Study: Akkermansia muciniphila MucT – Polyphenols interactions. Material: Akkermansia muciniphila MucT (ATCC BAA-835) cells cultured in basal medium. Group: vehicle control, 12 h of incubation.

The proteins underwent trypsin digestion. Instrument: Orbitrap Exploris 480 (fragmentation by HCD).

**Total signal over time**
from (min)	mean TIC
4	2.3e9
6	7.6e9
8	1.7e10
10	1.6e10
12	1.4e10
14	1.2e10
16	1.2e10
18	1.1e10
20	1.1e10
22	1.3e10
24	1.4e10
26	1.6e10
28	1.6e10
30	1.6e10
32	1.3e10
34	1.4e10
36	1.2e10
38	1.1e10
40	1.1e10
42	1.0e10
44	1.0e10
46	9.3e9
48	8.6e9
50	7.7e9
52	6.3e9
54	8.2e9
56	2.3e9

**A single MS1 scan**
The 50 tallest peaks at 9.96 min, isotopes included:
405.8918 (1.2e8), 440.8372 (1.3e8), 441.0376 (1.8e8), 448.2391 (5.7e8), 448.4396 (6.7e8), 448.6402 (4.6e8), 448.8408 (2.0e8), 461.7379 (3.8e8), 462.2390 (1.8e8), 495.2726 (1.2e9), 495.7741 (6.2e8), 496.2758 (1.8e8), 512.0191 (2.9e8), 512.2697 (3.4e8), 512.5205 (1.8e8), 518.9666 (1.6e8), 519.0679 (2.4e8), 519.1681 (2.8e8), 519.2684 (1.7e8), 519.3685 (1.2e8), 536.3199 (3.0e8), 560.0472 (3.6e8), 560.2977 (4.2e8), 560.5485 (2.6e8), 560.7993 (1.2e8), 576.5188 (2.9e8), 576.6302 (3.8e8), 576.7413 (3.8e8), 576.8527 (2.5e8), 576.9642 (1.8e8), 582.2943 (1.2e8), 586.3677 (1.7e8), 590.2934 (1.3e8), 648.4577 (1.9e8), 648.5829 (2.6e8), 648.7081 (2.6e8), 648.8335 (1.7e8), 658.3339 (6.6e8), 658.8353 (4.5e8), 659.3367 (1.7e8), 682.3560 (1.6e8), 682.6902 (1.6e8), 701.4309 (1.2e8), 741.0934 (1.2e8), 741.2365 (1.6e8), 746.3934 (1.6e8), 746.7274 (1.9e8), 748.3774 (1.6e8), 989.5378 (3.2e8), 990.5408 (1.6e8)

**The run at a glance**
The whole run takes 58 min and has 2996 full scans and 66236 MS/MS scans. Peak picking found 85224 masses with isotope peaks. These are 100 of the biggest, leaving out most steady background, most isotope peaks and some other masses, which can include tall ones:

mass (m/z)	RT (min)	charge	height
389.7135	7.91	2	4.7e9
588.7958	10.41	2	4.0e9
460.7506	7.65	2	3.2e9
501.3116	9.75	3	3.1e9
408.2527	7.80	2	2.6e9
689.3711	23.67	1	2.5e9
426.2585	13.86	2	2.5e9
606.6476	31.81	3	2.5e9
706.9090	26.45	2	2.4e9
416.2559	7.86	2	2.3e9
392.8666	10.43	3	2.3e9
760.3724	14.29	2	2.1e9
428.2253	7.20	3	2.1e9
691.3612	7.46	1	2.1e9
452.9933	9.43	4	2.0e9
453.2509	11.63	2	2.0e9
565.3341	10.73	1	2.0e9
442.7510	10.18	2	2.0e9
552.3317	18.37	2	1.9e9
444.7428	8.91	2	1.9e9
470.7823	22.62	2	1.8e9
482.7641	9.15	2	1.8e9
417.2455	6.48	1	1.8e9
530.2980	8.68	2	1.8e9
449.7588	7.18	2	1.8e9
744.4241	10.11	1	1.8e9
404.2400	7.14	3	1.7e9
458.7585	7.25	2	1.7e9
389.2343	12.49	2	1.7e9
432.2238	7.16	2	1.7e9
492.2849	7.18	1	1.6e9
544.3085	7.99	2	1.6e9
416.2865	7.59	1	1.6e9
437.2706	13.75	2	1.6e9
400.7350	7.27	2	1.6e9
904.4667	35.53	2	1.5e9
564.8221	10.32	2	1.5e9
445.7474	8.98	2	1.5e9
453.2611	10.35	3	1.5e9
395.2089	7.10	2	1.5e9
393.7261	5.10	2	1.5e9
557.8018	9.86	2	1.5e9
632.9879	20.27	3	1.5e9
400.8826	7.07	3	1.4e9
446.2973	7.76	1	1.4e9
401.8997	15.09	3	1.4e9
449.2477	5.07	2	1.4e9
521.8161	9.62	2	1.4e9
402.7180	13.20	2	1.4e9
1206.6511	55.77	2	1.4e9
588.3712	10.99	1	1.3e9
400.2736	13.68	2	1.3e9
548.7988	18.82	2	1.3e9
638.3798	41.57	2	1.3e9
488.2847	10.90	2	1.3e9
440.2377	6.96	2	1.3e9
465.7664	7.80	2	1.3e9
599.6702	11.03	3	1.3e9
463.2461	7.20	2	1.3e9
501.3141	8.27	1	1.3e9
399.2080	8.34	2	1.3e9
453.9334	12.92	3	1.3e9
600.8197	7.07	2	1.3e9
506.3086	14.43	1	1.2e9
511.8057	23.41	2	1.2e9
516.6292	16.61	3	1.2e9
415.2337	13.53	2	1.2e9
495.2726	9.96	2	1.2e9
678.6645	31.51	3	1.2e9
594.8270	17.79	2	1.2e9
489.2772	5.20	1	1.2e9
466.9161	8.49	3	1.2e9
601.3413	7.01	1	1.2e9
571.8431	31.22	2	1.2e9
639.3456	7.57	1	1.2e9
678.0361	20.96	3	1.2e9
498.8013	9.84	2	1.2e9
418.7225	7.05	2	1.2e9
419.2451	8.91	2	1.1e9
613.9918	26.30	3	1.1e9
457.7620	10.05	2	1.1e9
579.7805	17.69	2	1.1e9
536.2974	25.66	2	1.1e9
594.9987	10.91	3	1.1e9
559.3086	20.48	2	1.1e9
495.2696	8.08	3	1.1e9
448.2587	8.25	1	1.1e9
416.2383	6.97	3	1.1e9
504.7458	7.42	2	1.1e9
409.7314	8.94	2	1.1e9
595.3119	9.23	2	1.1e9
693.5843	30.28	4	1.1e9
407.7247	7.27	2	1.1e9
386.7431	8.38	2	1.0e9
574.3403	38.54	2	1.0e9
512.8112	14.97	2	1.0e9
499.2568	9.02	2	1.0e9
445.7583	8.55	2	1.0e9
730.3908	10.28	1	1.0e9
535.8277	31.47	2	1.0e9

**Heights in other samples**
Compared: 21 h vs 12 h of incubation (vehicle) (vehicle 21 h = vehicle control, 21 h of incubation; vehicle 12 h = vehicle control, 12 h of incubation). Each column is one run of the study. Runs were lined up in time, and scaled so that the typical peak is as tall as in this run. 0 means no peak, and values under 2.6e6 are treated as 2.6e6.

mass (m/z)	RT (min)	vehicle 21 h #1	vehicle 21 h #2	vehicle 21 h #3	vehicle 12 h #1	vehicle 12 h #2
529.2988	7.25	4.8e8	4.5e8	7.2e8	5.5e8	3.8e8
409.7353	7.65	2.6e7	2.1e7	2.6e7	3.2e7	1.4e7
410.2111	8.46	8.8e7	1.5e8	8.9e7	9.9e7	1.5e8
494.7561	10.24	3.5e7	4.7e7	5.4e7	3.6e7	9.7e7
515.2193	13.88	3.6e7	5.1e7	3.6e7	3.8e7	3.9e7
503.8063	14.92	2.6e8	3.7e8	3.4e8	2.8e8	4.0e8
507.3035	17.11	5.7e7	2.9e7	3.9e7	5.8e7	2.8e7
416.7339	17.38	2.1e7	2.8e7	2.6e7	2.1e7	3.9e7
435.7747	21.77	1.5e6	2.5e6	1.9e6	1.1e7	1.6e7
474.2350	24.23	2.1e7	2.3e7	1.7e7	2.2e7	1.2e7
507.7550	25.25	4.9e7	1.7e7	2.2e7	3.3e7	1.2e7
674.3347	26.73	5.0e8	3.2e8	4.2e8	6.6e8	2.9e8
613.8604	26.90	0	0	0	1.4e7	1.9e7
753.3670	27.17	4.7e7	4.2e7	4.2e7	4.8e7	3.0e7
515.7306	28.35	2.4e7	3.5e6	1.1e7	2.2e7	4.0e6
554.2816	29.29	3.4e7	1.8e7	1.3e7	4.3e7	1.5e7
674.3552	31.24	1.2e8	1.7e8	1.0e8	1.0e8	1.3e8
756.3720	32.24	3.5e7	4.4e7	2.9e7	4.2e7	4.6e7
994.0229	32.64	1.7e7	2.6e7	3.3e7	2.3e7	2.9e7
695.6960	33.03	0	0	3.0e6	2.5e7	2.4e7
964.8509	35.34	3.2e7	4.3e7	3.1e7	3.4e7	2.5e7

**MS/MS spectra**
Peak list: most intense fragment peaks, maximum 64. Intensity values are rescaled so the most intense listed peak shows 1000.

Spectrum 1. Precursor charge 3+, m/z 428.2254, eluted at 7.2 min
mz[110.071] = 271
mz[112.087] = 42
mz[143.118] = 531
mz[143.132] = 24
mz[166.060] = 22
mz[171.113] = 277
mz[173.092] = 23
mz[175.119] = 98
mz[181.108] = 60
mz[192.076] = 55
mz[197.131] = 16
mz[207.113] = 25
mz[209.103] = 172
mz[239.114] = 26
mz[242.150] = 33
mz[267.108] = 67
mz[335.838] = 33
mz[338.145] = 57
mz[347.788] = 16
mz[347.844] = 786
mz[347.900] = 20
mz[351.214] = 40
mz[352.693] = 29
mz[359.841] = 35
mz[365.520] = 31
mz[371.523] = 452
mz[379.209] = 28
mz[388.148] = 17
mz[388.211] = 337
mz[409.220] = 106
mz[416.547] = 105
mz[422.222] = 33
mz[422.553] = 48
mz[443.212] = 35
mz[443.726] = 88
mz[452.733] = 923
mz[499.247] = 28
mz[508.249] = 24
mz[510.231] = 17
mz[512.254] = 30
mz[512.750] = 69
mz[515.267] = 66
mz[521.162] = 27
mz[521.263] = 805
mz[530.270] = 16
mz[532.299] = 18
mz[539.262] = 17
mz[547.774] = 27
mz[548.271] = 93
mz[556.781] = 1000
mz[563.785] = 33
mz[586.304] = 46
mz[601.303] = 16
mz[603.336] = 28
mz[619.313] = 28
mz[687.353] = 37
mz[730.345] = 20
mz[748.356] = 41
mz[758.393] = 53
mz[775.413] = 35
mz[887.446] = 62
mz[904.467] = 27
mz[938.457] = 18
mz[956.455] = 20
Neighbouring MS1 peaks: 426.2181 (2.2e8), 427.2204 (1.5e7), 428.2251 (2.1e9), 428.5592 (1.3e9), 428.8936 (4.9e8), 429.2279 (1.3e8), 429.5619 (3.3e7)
Top candidate: GLAHEATASNRR (prob. 0.99)
Fragment assignments:
110.071 immonium H
112.087 immonium R-NH3
143.118 a(2)
171.113 b(2)
173.092 int AT
175.119 y(1)
181.108 int AH-CO
209.103 int AH
239.114 int HE-CO
242.150 b(3)
267.108 int HE
338.145 int AHE
347.844 y(9)+++
351.214 a(4)
352.693 y(6)++
371.523 y(10)+++
379.209 b(4)
388.211 y(7)++
409.220 y(11)+++
422.222 precursor-H2O+++
422.553 precursor-NH3+++
443.726 y(8)-H2O++
452.733 y(8)++
508.249 b(5)
512.254 y(9)-H2O++
512.750 y(9)-NH3++
515.267 y(4)-NH3
521.263 y(9)++
532.299 y(4)
547.774 y(10)-H2O++
548.271 y(10)-NH3++
556.781 y(10)++
586.304 y(5)-NH3
603.336 y(5)
687.353 y(6)-NH3
758.393 y(7)-NH3
775.413 y(7)
904.467 y(8)

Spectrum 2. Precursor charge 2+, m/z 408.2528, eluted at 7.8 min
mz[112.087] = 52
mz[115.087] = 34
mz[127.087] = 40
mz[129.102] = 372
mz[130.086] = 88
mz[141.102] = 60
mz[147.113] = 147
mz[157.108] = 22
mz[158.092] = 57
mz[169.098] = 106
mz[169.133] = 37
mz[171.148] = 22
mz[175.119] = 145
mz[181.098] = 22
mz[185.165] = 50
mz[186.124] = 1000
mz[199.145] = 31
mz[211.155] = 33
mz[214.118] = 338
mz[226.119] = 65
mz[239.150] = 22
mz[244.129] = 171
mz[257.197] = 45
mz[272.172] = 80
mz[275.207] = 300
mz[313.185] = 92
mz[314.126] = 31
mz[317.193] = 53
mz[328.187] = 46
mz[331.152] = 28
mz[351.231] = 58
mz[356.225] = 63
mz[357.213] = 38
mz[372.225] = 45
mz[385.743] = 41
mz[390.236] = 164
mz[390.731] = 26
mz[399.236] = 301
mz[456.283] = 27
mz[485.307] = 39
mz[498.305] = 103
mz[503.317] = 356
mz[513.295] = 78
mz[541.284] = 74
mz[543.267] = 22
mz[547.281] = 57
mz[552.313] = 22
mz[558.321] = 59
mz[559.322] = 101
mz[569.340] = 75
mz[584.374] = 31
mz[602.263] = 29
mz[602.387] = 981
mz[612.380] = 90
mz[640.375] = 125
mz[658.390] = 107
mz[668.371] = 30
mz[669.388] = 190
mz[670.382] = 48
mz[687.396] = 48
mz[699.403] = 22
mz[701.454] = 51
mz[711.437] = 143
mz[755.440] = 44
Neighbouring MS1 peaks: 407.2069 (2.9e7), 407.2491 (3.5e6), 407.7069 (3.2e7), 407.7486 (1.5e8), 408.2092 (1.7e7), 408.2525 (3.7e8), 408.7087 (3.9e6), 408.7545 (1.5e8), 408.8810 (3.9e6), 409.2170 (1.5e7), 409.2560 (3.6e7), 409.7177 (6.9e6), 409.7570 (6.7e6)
Top candidate: NVVIDKK (prob. 0.99)
Fragment assignments:
129.102 y(1)-H2O
130.086 y(1)-NH3
147.113 y(1)
171.148 int VV-CO
186.124 a(2)
199.145 int VV
214.118 b(2)
244.129 int DK
257.197 y(2)-H2O
275.207 y(2)
313.185 b(3)
328.187 int VID
351.231 y(6)++
357.213 int IDK
372.225 y(3)-H2O
390.236 y(3)
456.283 int VIDK
485.307 y(4)-H2O
503.317 y(4)
584.374 y(5)-H2O
602.387 y(5)
669.388 b(6)
701.454 y(6)
Likely interfering peptide: RVLEAAR [z=2] - y(1) 175.119, y(3) 317.193, b(4) 498.305, y(5) 559.322, b(5) 569.340, b(6) 640.375, y(6) 658.390

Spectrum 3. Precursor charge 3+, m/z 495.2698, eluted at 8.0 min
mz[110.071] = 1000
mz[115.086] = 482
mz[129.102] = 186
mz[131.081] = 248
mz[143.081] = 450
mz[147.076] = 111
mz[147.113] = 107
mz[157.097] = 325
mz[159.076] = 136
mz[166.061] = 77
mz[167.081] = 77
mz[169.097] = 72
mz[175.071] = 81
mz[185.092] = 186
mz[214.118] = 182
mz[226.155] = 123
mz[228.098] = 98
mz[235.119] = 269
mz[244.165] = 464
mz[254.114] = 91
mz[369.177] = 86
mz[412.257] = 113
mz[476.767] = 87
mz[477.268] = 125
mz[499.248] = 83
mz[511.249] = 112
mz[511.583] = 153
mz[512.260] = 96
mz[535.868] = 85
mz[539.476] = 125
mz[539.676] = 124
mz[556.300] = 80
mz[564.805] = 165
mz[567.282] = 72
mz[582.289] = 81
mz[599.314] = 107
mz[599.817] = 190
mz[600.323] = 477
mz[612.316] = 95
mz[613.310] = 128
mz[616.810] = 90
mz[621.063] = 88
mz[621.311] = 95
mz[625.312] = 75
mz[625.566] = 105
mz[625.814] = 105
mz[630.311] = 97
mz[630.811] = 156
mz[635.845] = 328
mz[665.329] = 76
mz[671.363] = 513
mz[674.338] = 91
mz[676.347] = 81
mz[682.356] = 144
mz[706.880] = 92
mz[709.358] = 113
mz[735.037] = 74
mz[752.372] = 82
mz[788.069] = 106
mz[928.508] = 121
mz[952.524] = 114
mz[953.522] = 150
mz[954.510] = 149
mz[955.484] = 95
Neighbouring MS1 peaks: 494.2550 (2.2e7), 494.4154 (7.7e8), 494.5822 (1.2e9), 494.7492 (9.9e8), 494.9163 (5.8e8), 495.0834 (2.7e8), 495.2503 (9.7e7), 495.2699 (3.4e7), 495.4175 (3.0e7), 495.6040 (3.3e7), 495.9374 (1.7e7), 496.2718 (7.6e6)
Top candidate: AAAAAAEMEKKPAPK (prob. 0.99)
Fragment assignments:
115.086 a(2)
129.102 y(1)-H2O
143.081 b(2)
147.113 y(1)
214.118 b(3)
226.155 y(2)-H2O
244.165 y(2)
412.257 y(4)
556.300 y(10)-NH3++
564.805 y(10)++
600.323 y(11)++
635.845 y(12)++
671.363 y(13)++
706.880 y(14)++

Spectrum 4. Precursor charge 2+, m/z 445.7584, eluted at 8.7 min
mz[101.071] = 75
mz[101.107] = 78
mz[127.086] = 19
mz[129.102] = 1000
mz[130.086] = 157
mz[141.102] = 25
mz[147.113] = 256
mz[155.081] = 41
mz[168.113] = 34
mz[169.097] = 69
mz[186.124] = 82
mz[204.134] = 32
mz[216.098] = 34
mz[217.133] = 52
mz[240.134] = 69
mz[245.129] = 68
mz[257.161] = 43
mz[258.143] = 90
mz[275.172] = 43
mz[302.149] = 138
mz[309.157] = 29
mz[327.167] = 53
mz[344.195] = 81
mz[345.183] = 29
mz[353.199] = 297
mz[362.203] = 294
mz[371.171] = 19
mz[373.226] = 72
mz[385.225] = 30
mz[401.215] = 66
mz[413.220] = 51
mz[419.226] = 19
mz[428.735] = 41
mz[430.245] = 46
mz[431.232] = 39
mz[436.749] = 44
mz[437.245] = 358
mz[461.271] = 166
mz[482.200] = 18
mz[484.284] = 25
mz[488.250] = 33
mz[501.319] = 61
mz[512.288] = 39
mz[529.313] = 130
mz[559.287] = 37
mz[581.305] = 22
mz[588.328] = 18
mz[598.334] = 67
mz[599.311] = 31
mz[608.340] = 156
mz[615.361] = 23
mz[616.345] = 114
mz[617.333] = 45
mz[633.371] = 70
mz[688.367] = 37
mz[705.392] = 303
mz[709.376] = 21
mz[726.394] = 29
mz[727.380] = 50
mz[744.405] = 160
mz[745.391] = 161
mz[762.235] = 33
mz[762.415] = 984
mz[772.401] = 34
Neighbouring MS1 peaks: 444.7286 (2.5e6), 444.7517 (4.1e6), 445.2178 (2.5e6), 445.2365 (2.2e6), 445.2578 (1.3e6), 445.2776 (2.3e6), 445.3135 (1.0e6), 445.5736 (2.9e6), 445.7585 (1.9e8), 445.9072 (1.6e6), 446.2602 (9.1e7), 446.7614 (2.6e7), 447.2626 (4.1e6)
Top candidate: KGPFVSQK (prob. 0.99)
Fragment assignments:
101.071 immonium Q
101.107 a(1)
127.086 int GP-CO
129.102 y(1)-H2O
130.086 y(1)-NH3
147.113 y(1)
155.081 int GP
168.113 b(2)-H2O
169.097 b(2)-NH3
186.124 b(2)
216.098 int SQ
217.133 int PF-CO
245.129 int PF
257.161 y(2)-H2O
258.143 y(2)-NH3
275.172 y(2)
302.149 int GPF
344.195 y(3)-H2O
353.199 y(6)++
362.203 y(3)
401.215 int GPFV
413.220 b(4)-NH3
430.245 b(4)
431.232 int PFVS
436.749 precursor-H2O++
437.245 precursor-NH3++
461.271 y(4)
501.319 a(5)
512.288 b(5)-NH3
529.313 b(5)
559.287 int PFVSQ
598.334 b(6)-H2O
608.340 y(5)
616.345 b(6)
688.367 y(6)-NH3
705.392 y(6)
726.394 b(7)-H2O
727.380 b(7)-NH3
744.405 b(7)
745.391 y(7)-NH3
762.415 y(7)

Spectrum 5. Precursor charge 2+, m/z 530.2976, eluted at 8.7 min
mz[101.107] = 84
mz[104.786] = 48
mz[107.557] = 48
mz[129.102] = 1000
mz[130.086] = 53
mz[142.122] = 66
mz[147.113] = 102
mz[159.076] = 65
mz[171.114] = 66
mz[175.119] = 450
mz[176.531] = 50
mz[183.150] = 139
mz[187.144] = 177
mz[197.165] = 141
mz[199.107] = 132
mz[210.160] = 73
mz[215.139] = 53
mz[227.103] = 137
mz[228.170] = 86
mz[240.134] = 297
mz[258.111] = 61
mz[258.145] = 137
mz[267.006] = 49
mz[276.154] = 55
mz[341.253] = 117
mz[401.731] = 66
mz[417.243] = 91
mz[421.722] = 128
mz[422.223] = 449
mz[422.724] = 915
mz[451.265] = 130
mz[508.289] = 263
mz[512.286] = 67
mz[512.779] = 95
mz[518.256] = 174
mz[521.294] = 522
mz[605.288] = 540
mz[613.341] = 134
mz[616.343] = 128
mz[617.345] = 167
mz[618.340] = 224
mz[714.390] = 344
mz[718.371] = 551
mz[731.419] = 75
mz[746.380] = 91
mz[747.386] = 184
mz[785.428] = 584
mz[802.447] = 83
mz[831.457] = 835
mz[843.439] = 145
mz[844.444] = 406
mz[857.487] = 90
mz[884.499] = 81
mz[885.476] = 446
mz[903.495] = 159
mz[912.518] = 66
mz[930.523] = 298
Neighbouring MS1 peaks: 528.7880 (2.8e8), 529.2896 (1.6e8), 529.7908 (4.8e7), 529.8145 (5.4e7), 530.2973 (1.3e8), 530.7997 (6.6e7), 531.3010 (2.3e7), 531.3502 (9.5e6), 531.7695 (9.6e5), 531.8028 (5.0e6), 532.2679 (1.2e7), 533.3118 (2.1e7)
Top candidate: GTVATGRIER (prob. 0.98)
Fragment assignments:
159.076 b(2)
175.119 y(1)
240.134 b(3)-H2O
258.145 b(3)
401.731 y(7)++
417.243 y(3)
451.265 y(8)++
521.294 precursor-H2O++
613.341 y(5)-NH3
714.390 y(6)-NH3
731.419 y(6)
785.428 y(7)-NH3
802.447 y(7)
857.487 a(9)
884.499 y(8)-NH3
885.476 b(9)

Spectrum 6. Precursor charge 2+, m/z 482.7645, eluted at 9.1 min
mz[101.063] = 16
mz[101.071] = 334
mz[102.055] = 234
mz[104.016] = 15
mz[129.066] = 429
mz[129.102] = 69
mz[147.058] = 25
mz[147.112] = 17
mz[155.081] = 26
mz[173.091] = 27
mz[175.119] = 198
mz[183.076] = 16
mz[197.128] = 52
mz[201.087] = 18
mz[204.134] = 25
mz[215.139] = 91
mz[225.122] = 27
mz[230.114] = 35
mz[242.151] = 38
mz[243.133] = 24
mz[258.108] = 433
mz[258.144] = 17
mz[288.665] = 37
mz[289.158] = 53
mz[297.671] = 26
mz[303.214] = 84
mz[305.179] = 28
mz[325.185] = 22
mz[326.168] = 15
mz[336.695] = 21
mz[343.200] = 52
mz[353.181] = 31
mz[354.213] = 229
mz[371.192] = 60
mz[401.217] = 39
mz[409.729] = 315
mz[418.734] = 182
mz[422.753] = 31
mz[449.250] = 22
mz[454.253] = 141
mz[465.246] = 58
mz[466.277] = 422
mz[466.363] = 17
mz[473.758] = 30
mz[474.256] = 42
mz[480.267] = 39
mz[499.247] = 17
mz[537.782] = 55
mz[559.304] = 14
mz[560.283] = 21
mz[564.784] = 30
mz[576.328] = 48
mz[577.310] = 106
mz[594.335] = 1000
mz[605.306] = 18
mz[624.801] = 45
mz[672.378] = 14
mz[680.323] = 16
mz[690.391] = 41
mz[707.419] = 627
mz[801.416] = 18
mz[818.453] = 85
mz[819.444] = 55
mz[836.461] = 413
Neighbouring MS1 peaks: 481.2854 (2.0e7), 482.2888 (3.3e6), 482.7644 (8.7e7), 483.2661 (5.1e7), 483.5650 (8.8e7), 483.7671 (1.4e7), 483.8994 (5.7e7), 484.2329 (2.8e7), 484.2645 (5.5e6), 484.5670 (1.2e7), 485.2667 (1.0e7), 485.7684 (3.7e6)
Top candidate: GAEIQYKR (prob. 0.99)
Fragment assignments:
101.071 a(2)
102.055 immonium E
129.066 b(2)
173.091 int AE-CO
175.119 y(1)
183.076 int AE-H2O
201.087 int AE
215.139 int EI-CO
225.122 int EI-H2O
230.114 a(3)
242.151 int IQ
243.133 int EI
258.108 b(3)
289.158 y(4)-NH3++
297.671 y(4)++
303.214 y(2)
343.200 a(4)
353.181 b(4)-H2O
354.213 y(5)++
371.192 b(4)
409.729 y(6)-H2O++
418.734 y(6)++
449.250 y(3)-NH3
454.253 y(7)++
466.277 y(3)
473.758 precursor-H2O++
499.247 b(5)
576.328 y(4)-H2O
577.310 y(4)-NH3
594.335 y(4)
690.391 y(5)-NH3
707.419 y(5)
818.453 y(6)-H2O
836.461 y(6)

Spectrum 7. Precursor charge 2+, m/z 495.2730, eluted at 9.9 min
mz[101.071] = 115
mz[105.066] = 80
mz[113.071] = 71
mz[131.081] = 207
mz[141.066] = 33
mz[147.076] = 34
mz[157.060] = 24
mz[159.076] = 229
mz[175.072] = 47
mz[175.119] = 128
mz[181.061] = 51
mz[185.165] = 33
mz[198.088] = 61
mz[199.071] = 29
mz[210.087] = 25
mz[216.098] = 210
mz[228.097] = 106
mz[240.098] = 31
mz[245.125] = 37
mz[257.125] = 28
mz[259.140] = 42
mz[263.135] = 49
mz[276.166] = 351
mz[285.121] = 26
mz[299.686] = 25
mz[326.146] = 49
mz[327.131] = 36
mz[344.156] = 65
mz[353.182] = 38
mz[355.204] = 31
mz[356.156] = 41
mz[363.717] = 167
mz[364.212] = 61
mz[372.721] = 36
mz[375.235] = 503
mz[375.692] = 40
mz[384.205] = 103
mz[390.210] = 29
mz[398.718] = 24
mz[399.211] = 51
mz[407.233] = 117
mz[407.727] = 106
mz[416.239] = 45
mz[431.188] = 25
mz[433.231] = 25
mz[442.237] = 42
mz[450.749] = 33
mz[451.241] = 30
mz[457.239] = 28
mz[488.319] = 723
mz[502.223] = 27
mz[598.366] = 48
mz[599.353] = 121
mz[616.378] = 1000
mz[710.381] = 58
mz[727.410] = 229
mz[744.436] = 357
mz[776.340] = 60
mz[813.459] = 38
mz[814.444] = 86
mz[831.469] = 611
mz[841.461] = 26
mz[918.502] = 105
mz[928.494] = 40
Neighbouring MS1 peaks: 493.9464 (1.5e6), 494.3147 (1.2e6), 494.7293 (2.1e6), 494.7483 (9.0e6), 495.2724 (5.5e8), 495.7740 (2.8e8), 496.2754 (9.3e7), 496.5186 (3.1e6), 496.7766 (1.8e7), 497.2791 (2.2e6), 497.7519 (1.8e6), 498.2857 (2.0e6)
Top candidate: ASSQQLVTR (prob. 0.99)
Fragment assignments:
101.071 immonium Q
131.081 a(2)
141.066 b(2)-H2O
147.076 int SS-CO
157.060 int SS-H2O
159.076 b(2)
175.072 int SS
175.119 y(1)
198.088 int SQ-H2O
216.098 int SQ
228.097 b(3)-H2O
257.125 int QQ
259.140 y(2)-NH3
276.166 y(2)
299.686 y(5)-H2O++
326.146 int SQQ-H2O
344.156 int SQQ
356.156 b(4)-H2O
363.717 y(6)-H2O++
364.212 y(6)-NH3++
372.721 y(6)++
375.235 y(3)
407.233 y(7)-H2O++
407.727 y(7)-NH3++
416.239 y(7)++
431.188 int SSQQ
450.749 y(8)-H2O++
451.241 y(8)-NH3++
457.239 int SQQL
488.319 y(4)
502.223 b(5)
598.366 y(5)-H2O
599.353 y(5)-NH3
616.378 y(5)
727.410 y(6)-NH3
744.436 y(6)
813.459 y(7)-H2O
814.444 y(7)-NH3
831.469 y(7)
918.502 y(8)

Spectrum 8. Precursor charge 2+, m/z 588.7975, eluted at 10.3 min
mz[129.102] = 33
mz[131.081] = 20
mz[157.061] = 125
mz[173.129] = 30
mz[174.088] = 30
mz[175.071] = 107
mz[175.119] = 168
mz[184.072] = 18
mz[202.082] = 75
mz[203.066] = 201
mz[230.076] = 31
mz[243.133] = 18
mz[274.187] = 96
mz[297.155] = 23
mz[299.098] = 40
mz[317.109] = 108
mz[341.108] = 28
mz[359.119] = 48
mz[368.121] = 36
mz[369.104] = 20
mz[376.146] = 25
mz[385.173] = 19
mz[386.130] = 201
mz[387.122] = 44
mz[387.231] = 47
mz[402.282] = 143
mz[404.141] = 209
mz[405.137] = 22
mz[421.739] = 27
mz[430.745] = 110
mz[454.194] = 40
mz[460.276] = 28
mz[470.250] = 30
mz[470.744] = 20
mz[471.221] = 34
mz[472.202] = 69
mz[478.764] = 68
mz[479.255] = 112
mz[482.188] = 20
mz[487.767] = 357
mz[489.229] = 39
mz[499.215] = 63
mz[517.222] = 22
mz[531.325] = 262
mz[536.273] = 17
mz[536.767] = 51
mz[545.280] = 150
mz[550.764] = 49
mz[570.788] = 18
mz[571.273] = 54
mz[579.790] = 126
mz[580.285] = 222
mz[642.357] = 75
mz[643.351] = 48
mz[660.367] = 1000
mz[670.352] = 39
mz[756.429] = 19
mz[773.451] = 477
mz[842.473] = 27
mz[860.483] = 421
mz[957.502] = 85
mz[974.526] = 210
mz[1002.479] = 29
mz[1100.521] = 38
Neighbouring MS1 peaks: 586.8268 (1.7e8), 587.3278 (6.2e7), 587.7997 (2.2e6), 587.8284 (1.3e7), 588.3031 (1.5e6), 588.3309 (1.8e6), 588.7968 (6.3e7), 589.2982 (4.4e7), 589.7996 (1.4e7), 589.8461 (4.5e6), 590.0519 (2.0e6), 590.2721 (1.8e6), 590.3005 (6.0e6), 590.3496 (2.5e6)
Top candidate: SDNSIEEKVR (prob. 0.99)
Fragment assignments:
174.088 int NS-CO
175.071 a(2)
175.119 y(1)
184.072 int NS-H2O
202.082 int NS
203.066 b(2)
230.076 int DN
243.133 int IE
274.187 y(2)
299.098 b(3)-H2O
317.109 b(3)
376.146 a(4)
386.130 b(4)-H2O
387.231 y(6)++
402.282 y(3)
404.141 b(4)
421.739 y(7)-H2O++
430.745 y(7)++
478.764 y(8)-H2O++
479.255 y(8)-NH3++
487.767 y(8)++
489.229 a(5)
499.215 b(5)-H2O
517.222 b(5)
531.325 y(4)
536.273 y(9)-H2O++
536.767 y(9)-NH3++
545.280 y(9)++
579.790 precursor-H2O++
580.285 precursor-NH3++
642.357 y(5)-H2O
660.367 y(5)
756.429 y(6)-NH3
773.451 y(6)
842.473 y(7)-H2O
860.483 y(7)
957.502 y(8)-NH3
974.526 y(8)
1002.479 b(9)

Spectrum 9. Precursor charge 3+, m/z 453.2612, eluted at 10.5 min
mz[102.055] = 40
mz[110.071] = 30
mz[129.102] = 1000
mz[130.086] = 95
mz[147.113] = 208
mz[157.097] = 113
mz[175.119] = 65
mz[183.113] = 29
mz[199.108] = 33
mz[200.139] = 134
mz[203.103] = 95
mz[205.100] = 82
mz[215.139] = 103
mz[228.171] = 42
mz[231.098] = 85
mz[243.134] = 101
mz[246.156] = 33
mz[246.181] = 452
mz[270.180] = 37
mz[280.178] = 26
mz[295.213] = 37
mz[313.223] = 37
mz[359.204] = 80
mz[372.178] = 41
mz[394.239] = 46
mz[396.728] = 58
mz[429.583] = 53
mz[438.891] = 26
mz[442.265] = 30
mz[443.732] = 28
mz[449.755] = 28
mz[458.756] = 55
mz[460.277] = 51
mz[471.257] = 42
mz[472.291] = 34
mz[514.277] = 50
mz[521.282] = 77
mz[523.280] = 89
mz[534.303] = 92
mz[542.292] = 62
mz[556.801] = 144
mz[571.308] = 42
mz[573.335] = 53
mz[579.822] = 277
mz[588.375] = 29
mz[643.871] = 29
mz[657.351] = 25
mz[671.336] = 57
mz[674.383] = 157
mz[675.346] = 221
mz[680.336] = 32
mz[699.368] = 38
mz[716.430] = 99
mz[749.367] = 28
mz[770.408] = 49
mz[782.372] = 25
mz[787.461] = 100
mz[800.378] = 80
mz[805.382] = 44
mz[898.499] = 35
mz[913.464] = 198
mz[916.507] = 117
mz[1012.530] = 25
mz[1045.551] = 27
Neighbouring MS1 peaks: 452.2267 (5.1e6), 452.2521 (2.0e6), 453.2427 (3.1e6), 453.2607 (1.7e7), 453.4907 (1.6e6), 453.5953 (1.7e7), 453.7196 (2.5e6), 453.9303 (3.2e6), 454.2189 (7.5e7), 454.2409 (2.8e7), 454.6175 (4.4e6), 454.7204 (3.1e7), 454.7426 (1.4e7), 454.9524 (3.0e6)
Top candidate: AKLEEAGAKVDVK (prob. 0.99)
Fragment assignments:
102.055 immonium E
129.102 y(1)-H2O
130.086 y(1)-NH3
147.113 y(1)
183.113 b(2)-NH3
200.139 b(2)
215.139 int LE-CO
228.171 y(2)-H2O
243.134 int LE
246.181 y(2)
295.213 b(3)-H2O
313.223 b(3)
372.178 int LEE
394.239 y(8)++
429.583 y(12)+++
442.265 b(4)
449.755 b(9)++
458.756 y(9)++
460.277 y(4)
514.277 y(10)-H2O++
523.280 y(10)++
556.801 b(11)++
571.308 b(5)
579.822 y(11)++
588.375 y(5)
643.871 y(12)++
699.368 b(7)
716.430 y(7)
770.408 b(8)
787.461 y(8)
898.499 b(9)
916.507 y(9)
1045.551 y(10)

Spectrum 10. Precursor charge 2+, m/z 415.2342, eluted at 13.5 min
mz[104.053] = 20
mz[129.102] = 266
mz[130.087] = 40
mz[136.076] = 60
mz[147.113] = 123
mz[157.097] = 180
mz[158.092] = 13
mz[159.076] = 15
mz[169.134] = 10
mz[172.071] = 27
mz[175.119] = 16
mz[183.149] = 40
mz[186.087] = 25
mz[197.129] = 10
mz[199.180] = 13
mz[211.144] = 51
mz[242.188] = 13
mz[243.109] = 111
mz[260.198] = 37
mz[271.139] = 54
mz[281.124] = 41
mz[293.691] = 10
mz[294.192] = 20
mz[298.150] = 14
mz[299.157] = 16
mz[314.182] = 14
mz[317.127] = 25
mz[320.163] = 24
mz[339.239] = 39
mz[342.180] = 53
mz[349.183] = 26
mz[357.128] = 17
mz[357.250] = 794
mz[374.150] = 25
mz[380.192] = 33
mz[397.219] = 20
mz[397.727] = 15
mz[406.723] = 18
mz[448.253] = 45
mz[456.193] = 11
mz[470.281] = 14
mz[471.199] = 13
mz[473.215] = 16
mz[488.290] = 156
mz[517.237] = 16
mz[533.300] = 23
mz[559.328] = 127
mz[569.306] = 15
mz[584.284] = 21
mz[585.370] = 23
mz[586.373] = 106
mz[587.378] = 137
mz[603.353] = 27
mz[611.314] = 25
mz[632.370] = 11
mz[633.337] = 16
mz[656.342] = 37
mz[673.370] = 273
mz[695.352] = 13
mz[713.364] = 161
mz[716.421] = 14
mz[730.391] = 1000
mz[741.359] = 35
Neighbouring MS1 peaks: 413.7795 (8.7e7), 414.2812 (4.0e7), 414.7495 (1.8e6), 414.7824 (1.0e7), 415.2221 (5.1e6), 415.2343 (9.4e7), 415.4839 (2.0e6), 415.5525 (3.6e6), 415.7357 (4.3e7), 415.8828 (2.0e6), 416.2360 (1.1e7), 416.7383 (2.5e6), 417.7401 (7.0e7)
Top candidate: VGNAMPLK (prob. 0.99)
Fragment assignments:
104.053 immonium M
129.102 a(2)
130.087 y(1)-NH3
147.113 y(1)
157.097 b(2)
158.092 int NA-CO
172.071 int GN
183.149 int PL-CO
186.087 int NA
211.144 int PL
242.188 y(2)-H2O
243.109 int GNA
260.198 y(2)
271.139 b(3)
314.182 a(4)
317.127 int NAM
339.239 y(3)-H2O
342.180 b(4)
357.250 y(3)
374.150 int GNAM
406.723 precursor-NH3++
456.193 b(5)-NH3
470.281 y(4)-H2O
473.215 b(5)
488.290 y(4)
559.328 y(5)
656.342 y(6)-NH3
673.370 y(6)
713.364 y(7)-NH3
730.391 y(7)

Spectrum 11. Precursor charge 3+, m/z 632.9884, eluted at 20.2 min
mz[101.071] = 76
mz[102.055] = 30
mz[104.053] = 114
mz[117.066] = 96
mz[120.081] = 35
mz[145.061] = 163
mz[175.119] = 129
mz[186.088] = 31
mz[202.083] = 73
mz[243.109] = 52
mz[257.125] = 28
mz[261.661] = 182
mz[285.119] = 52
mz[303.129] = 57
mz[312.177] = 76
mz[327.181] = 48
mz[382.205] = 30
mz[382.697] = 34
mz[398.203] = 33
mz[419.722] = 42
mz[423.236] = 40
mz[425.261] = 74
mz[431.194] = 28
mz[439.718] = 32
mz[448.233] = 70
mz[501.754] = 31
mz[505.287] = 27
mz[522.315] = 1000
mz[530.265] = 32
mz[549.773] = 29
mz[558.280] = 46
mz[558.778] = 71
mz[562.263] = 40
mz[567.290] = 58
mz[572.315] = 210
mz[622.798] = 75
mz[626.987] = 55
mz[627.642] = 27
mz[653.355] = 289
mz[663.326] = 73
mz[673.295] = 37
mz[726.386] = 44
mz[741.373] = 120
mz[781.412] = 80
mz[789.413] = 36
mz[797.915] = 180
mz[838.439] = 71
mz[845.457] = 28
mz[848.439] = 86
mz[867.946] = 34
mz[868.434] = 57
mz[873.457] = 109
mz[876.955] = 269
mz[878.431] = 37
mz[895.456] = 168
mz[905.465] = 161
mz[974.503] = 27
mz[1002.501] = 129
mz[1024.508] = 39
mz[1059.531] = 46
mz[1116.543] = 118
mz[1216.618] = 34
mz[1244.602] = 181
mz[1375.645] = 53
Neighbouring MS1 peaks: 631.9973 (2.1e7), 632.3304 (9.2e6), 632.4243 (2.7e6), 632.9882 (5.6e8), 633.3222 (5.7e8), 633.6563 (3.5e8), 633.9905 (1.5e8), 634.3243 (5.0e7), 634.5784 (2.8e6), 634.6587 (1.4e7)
Top candidate: SGGTIRPGFEGGQMPLHR (prob. 0.99)
Fragment assignments:
101.071 immonium Q
102.055 immonium E
104.053 immonium M
117.066 a(2)
120.081 immonium F
145.061 b(2)
175.119 y(1)
186.088 int GQ
202.083 b(3)
243.109 int GGQ
261.661 y(4)++
285.119 b(4)-H2O
303.129 b(4)
312.177 y(2)
327.181 y(5)++
382.697 y(6)-NH3++
398.203 b(5)-H2O
419.722 y(7)++
425.261 y(3)
431.194 int PGFE
439.718 y(8)-NH3++
448.233 y(8)++
501.754 b(10)++
505.287 y(4)-NH3
522.315 y(4)
530.265 b(11)++
549.773 b(12)-H2O++
558.778 b(12)++
572.315 b(6)
622.798 b(13)++
626.987 precursor-H2O+++
653.355 y(5)
663.326 y(12)++
726.386 b(8)
741.373 y(13)++
781.412 y(6)
789.413 y(14)-NH3++
797.915 y(14)++
838.439 y(7)
845.457 a(9)
848.439 y(15)++
867.946 y(16)-H2O++
868.434 y(16)-NH3++
873.457 b(9)
876.955 y(16)++
878.431 y(8)-NH3
895.456 y(8)
905.465 y(17)++
974.503 a(10)
1002.501 b(10)
1024.508 y(9)
1059.531 b(11)
1116.543 b(12)
1244.602 b(13)
1375.645 b(14)

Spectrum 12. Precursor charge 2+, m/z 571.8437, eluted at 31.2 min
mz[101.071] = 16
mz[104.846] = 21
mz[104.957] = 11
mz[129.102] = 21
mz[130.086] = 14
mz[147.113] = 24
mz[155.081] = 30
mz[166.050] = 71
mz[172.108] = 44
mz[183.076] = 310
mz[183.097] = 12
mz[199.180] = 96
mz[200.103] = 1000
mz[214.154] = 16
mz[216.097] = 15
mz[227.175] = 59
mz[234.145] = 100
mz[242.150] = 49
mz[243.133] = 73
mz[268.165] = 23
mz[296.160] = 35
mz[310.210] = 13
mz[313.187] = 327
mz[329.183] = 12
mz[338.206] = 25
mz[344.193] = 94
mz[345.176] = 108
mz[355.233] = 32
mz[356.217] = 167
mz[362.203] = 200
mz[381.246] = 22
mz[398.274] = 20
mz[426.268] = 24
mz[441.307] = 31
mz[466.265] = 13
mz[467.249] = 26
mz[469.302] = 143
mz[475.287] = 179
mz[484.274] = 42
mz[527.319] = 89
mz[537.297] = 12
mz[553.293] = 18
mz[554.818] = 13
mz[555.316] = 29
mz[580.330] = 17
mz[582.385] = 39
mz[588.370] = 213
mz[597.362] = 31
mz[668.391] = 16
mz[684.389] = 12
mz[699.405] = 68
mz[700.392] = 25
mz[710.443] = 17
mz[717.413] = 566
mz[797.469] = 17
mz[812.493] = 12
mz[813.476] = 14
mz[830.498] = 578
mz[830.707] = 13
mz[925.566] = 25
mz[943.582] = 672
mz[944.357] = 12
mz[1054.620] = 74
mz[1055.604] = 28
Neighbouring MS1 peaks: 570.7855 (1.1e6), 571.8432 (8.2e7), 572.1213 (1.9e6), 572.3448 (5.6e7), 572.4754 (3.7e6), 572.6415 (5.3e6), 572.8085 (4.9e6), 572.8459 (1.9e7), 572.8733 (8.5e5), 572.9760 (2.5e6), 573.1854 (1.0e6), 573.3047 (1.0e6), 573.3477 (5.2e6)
Top candidate: AQLIELIQSK (prob. 0.99)
Fragment assignments:
101.071 immonium Q
129.102 y(1)-H2O
130.086 y(1)-NH3
147.113 y(1)
172.108 a(2)
183.076 b(2)-NH3
199.180 int LI-CO
200.103 b(2)
214.154 int QL-CO
216.097 int QS
227.175 int LI
234.145 y(2)
242.150 int QL
243.133 int IE
296.160 b(3)-NH3
313.187 b(3)
329.183 int IQS
338.206 int LIE-H2O
344.193 y(3)-H2O
345.176 y(3)-NH3
355.233 int QLI
356.217 int LIE
362.203 y(3)
398.274 a(4)
426.268 b(4)
469.302 int LIEL
475.287 y(4)
484.274 int QLIE
527.319 y(9)-H2O++
537.297 b(5)-H2O
555.316 b(5)
588.370 y(5)
668.391 b(6)
699.405 y(6)-H2O
700.392 y(6)-NH3
717.413 y(6)
812.493 y(7)-H2O
813.476 y(7)-NH3
830.498 y(7)
925.566 y(8)-H2O
943.582 y(8)
1054.620 y(9)-NH3

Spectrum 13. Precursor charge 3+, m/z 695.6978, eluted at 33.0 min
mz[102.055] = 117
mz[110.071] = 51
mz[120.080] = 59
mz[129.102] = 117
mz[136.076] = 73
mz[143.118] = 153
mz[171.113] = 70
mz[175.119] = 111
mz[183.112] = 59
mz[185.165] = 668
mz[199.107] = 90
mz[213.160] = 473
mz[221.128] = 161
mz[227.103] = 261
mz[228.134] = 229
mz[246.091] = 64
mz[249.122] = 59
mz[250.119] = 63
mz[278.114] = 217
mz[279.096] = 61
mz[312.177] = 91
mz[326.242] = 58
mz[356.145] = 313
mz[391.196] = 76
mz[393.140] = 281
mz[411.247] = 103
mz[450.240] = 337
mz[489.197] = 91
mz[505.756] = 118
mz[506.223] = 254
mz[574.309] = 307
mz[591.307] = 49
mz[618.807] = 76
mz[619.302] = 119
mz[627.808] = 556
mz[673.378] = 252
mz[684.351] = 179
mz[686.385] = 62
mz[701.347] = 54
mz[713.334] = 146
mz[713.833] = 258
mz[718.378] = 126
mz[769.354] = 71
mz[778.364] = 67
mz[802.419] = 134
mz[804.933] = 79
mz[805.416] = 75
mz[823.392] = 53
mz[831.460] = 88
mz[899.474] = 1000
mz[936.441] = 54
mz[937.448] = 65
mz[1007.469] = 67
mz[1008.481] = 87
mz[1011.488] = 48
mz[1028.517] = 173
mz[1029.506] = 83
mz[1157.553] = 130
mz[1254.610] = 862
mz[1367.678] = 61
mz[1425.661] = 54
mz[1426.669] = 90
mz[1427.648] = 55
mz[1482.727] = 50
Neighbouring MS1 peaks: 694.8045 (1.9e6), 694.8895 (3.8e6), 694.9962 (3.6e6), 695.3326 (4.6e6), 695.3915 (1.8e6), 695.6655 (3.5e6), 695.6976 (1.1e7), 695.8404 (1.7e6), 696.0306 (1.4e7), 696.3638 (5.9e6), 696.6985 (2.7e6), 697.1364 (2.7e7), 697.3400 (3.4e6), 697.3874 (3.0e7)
Top candidate: LVINYDLPEEPEVYVHR (prob. 0.90)
Fragment assignments:
102.055 immonium E
110.071 immonium H
136.076 immonium Y
175.119 y(1)
185.165 a(2)
199.107 int PE-CO
213.160 b(2)
227.103 int PE
228.134 int IN
250.119 int NY-CO
278.114 int NY
279.096 int YD
312.177 y(2)
326.242 b(3)
356.145 int PEE
391.196 int INY
393.140 int NYD
411.247 y(3)
450.240 y(7)++
505.756 y(8)-H2O++
506.223 int INYD
574.309 y(4)
618.807 y(10)-H2O++
627.808 y(10)++
673.378 y(5)
684.351 y(11)++
701.347 b(6)-NH3
718.378 b(6)
802.419 y(6)
823.392 y(13)++
831.460 b(7)
899.474 y(7)
1011.488 y(8)-NH3
1028.517 y(8)
1157.553 y(9)
1254.610 y(10)
1482.727 y(12)

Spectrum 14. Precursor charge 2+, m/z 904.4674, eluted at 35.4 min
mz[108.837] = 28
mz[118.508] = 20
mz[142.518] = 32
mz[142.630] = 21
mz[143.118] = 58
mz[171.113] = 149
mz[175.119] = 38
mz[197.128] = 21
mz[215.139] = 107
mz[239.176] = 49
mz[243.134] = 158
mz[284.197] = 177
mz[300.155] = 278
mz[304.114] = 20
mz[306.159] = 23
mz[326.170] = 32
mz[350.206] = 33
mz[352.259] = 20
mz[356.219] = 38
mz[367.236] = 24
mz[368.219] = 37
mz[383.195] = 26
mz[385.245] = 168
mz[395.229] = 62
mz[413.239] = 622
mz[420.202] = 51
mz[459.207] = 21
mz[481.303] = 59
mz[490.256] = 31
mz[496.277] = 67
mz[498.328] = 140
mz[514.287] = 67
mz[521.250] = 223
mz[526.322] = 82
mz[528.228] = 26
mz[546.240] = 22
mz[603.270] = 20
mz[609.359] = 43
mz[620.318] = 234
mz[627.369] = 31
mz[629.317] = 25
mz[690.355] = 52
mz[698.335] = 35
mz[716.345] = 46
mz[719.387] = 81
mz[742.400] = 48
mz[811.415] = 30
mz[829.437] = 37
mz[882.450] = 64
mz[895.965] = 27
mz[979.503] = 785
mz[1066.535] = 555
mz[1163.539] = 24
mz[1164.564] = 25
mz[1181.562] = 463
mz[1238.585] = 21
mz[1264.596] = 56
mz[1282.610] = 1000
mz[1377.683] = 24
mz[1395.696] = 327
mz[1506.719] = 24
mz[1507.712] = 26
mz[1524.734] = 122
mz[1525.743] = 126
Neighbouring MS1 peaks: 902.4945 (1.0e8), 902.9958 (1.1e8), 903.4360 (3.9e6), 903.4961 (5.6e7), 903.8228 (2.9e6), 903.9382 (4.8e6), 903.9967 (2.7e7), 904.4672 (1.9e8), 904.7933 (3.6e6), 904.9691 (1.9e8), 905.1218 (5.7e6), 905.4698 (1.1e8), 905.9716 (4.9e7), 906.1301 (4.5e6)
Top candidate: IGIEITDSPYVVTNMR (prob. 0.99)
Fragment assignments:
143.118 a(2)
171.113 b(2)
175.119 y(1)
197.128 int IT-H2O
215.139 int IT
243.134 int IE
284.197 b(3)
300.155 int GIE
304.114 int TDS
306.159 y(2)
356.219 int IEI
385.245 a(4)
395.229 b(4)-H2O
413.239 b(4)
420.202 y(3)
459.207 int EITD
490.256 y(8)++
498.328 a(5)
521.250 y(4)
526.322 b(5)
609.359 b(6)-H2O
620.318 y(5)
627.369 b(6)
719.387 y(6)
742.400 b(7)
811.415 b(8)-H2O
829.437 b(8)
882.450 y(7)
979.503 y(8)
1066.535 y(9)
1181.562 y(10)
1264.596 y(11)-H2O
1282.610 y(11)
1377.683 y(12)-H2O
1395.696 y(12)
1506.719 y(13)-H2O
1507.712 y(13)-NH3
1524.734 y(13)
1525.743 y(13) 13C

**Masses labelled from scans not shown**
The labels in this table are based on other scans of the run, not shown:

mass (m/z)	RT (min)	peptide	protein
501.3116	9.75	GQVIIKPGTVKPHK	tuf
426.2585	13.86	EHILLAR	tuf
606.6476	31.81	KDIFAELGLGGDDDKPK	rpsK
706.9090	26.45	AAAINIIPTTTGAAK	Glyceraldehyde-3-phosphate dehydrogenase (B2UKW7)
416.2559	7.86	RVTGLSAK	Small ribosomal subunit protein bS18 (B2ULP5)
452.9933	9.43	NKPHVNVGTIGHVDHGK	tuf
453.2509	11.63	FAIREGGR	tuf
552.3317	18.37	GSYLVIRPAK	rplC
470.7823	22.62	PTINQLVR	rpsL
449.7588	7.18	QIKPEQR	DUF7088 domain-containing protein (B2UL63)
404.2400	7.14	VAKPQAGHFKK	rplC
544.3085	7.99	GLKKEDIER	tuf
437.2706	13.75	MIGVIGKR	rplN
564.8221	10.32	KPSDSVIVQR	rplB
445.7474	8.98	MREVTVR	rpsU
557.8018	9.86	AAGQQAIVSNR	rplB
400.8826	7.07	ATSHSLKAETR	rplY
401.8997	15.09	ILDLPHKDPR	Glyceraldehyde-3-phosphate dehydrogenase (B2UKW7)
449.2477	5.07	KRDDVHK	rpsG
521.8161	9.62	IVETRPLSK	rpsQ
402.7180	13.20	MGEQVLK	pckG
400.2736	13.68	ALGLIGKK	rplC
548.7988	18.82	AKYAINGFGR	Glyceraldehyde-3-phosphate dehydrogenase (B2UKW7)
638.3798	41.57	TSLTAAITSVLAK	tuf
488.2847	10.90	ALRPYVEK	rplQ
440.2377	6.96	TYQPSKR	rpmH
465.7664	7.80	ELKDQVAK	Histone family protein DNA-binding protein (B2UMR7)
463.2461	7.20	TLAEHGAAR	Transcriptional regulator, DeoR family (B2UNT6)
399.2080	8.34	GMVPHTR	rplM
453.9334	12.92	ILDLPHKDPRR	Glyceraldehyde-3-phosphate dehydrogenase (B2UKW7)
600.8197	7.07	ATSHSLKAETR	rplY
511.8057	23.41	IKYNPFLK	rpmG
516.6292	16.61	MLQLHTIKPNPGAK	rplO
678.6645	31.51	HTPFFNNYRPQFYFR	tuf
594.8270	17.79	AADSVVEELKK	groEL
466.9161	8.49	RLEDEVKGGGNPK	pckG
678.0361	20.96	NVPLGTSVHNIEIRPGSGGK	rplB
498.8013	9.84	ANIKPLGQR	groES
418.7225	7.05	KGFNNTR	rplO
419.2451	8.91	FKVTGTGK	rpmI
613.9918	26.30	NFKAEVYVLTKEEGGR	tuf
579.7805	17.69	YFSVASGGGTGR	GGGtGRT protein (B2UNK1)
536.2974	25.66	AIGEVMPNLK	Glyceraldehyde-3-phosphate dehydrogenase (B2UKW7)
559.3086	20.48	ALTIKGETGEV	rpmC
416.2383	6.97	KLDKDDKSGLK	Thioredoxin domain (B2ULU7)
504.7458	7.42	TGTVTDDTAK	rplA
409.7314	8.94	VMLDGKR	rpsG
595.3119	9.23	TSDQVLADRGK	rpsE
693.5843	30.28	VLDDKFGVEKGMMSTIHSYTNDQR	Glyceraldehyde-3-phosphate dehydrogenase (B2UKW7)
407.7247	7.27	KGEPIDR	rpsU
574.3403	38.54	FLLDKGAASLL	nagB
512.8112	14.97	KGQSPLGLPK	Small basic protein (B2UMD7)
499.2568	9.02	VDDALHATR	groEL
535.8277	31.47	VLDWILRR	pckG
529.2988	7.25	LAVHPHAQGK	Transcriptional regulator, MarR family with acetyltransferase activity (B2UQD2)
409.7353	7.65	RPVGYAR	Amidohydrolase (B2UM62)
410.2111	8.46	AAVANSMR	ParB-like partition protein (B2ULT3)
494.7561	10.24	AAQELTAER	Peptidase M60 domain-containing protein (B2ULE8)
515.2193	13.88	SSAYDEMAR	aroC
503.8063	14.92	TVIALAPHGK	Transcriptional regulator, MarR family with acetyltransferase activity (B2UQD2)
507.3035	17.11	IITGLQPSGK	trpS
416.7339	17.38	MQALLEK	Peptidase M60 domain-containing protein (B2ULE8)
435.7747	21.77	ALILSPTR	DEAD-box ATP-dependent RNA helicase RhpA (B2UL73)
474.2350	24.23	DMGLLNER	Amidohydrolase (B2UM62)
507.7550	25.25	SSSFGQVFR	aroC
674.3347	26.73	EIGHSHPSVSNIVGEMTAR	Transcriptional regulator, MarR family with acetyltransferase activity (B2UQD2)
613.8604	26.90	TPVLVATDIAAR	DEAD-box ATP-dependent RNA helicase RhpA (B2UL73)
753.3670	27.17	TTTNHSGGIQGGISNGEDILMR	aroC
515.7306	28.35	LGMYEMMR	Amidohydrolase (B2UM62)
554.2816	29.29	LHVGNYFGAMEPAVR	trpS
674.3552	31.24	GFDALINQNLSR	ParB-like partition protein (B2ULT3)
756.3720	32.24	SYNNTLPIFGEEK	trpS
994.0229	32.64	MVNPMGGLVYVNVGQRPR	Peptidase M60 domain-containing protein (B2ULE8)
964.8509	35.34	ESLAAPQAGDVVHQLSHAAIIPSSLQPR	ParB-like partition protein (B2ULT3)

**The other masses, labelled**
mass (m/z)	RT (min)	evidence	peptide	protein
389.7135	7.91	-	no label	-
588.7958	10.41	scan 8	SDNSIEEKVR	acpP
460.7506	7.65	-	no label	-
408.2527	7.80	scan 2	NVVIDKK	groEL
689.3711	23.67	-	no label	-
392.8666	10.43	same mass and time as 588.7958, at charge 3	SDNSIEEKVR	acpP
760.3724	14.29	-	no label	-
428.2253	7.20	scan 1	GLAHEATASNRR	rplI
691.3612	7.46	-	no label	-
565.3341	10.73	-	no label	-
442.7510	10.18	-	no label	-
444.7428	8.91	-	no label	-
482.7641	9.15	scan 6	GAEIQYKR	rpmH
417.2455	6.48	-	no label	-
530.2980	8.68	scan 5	GTVATGRIER	tuf
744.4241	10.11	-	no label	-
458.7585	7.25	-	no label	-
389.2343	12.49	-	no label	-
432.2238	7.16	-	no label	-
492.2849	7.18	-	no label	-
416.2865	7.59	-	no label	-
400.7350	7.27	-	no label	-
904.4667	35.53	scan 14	IGIEITDSPYVVTNMR	pckG
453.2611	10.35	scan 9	AKLEEAGAKVDVK	rplL
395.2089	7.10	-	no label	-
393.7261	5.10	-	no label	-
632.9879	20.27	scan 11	SGGTIRPGFEGGQMPLHR	rplO
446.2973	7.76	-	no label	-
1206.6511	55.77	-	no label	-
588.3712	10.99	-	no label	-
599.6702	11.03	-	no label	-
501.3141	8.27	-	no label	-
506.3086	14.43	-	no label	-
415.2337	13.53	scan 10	VGNAMPLK	rplB
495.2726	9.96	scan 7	ASSQQLVTR	rpsD
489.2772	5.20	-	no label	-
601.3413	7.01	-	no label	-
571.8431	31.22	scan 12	AQLIELIQSK	Histone family protein DNA-binding protein (B2UNJ4)
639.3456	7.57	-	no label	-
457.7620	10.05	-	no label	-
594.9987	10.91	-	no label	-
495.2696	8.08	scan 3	AAAAAAEMEKKPAPK	Molecular chaperone DnaK (A0AAX0WNB7)
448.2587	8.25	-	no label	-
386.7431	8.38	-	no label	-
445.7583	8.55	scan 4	KGPFVSQK	rpsS
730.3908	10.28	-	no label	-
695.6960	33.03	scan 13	LVINYDLPEEPEVYVHR	DEAD-box ATP-dependent RNA helicase RhpA (B2UL73)

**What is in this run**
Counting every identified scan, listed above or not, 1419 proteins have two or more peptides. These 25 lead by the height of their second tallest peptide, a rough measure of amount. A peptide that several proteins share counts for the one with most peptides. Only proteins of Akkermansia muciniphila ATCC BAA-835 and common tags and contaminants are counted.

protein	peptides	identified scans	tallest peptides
Elongation factor Tu (tuf, B2UQY9)	88	351	3.1e9 2.5e9 2.0e9
Large ribosomal subunit protein uL3 (rplC, B2UMU0)	57	116	1.9e9 1.7e9 1.3e9
Large ribosomal subunit protein uL2 (rplB, B2UMT7)	70	175	1.5e9 1.5e9 1.2e9
Glyceraldehyde-3-phosphate dehydrogenase (Amuc_1417, B2UKW7)	52	160	2.4e9 1.5e9 1.4e9
Chaperonin GroEL (groEL, B2UKV8)	107	372	2.6e9 1.4e9 1.2e9
Phosphoenolpyruvate carboxykinase [GTP] (pckG, B2URF0)	85	299	1.5e9 1.4e9 1.2e9
Large ribosomal subunit protein bL34 (rpmH, B2URJ7)	13	20	1.8e9 1.3e9 1.7e8
Large ribosomal subunit protein uL15 (rplO, B2UQM8)	37	95	1.5e9 1.2e9 1.2e9
Small ribosomal subunit protein uS7 (rpsG, B2UMU3)	40	97	1.4e9 1.1e9 9.5e8
Small ribosomal subunit protein bS21 (rpsU, B2UNE2)	22	68	1.5e9 1.1e9 8.1e8
Large ribosomal subunit protein uL13 (rplM, B2URH4)	33	110	1.3e9 9.9e8 9.7e8
Small ribosomal subunit protein uS5 (rpsE, A0A2N8I790)	48	119	1.1e9 9.7e8 9.3e8
Large ribosomal subunit protein bL9 (rplI, B2URE5)	23	101	2.1e9 9.5e8 9.2e8
Thioredoxin domain (Amuc_0147, B2ULU7)	67	153	1.1e9 9.4e8 8.4e8
Small ribosomal subunit protein uS17 (rpsQ, B2UMT0)	24	45	1.4e9 9.1e8 5.7e8
Large ribosomal subunit protein uL1 (rplA, B2UQY5)	42	172	1.1e9 9.0e8 7.1e8
Glucosamine-6-phosphate deaminase (nagB, B2UN29)	30	80	1.0e9 8.9e8 5.6e8
Acyl carrier protein (acpP, B2UQS2)	10	17	4.0e9 8.8e8 8.7e7
Small ribosomal subunit protein uS2 (rpsB, B2UPX6)	58	137	8.7e8 8.6e8 6.8e8
Large ribosomal subunit protein bL28 (rpmB, B2URC9)	22	45	8.8e8 8.5e8 7.1e8
Small ribosomal subunit protein uS19 (rpsS, B2UMT6)	21	45	1.0e9 8.4e8 7.8e8
Large ribosomal subunit protein bL32 (rpmF, B2UMG0)	11	32	9.4e8 8.4e8 5.3e8
Large ribosomal subunit protein uL5 (rplE, B2UQM3)	47	114	9.5e8 8.0e8 7.9e8
Type II and III secretion system protein (Amuc_1098, B2UR39)	45	147	9.9e8 7.9e8 6.6e8
NIF system FeS cluster assembly NifU N-terminal domain-containing protein (Amuc_1902, B2UNK0)	28	72	8.9e8 7.9e8 4.6e8

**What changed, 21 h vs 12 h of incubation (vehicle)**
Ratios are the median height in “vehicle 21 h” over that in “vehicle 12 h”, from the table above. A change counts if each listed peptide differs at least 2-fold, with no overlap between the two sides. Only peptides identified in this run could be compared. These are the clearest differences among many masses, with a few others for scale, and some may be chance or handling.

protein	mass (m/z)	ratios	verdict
Amidohydrolase (Amuc_1688, B2UM62)	409.7353, 474.2350, 515.7306	1.1, 1.2, 0.85	not clearly different
ParB-like partition protein (Amuc_0133, B2ULT3)	674.3552, 410.2111, 964.8509	1, 0.71, 1.1	not clearly different
Transcriptional regulator, MarR family with acetyltransferase activity (Amuc_0834, B2UQD2)	674.3347, 529.2988, 503.8063	0.88, 1, 1	not clearly different
Chorismate synthase (aroC, B2UNJ5)	753.3670, 515.2193, 507.7550	1.1, 0.94, 0.98	not clearly different
Peptidase M60 domain-containing protein (Amuc_1514, B2ULE8)	494.7561, 994.0229, 416.7339	0.71, 1, 0.87	not clearly different
Tryptophan--tRNA ligase (trpS, B2ULC6)	507.3035, 554.2816, 756.3720	0.91, 0.62, 0.8	not clearly different
DEAD-box ATP-dependent RNA helicase RhpA (Amuc_0015, B2UL73)	695.6960, 613.8604, 435.7747	under 0.11, under 0.16, under 0.19	less in vehicle 21 h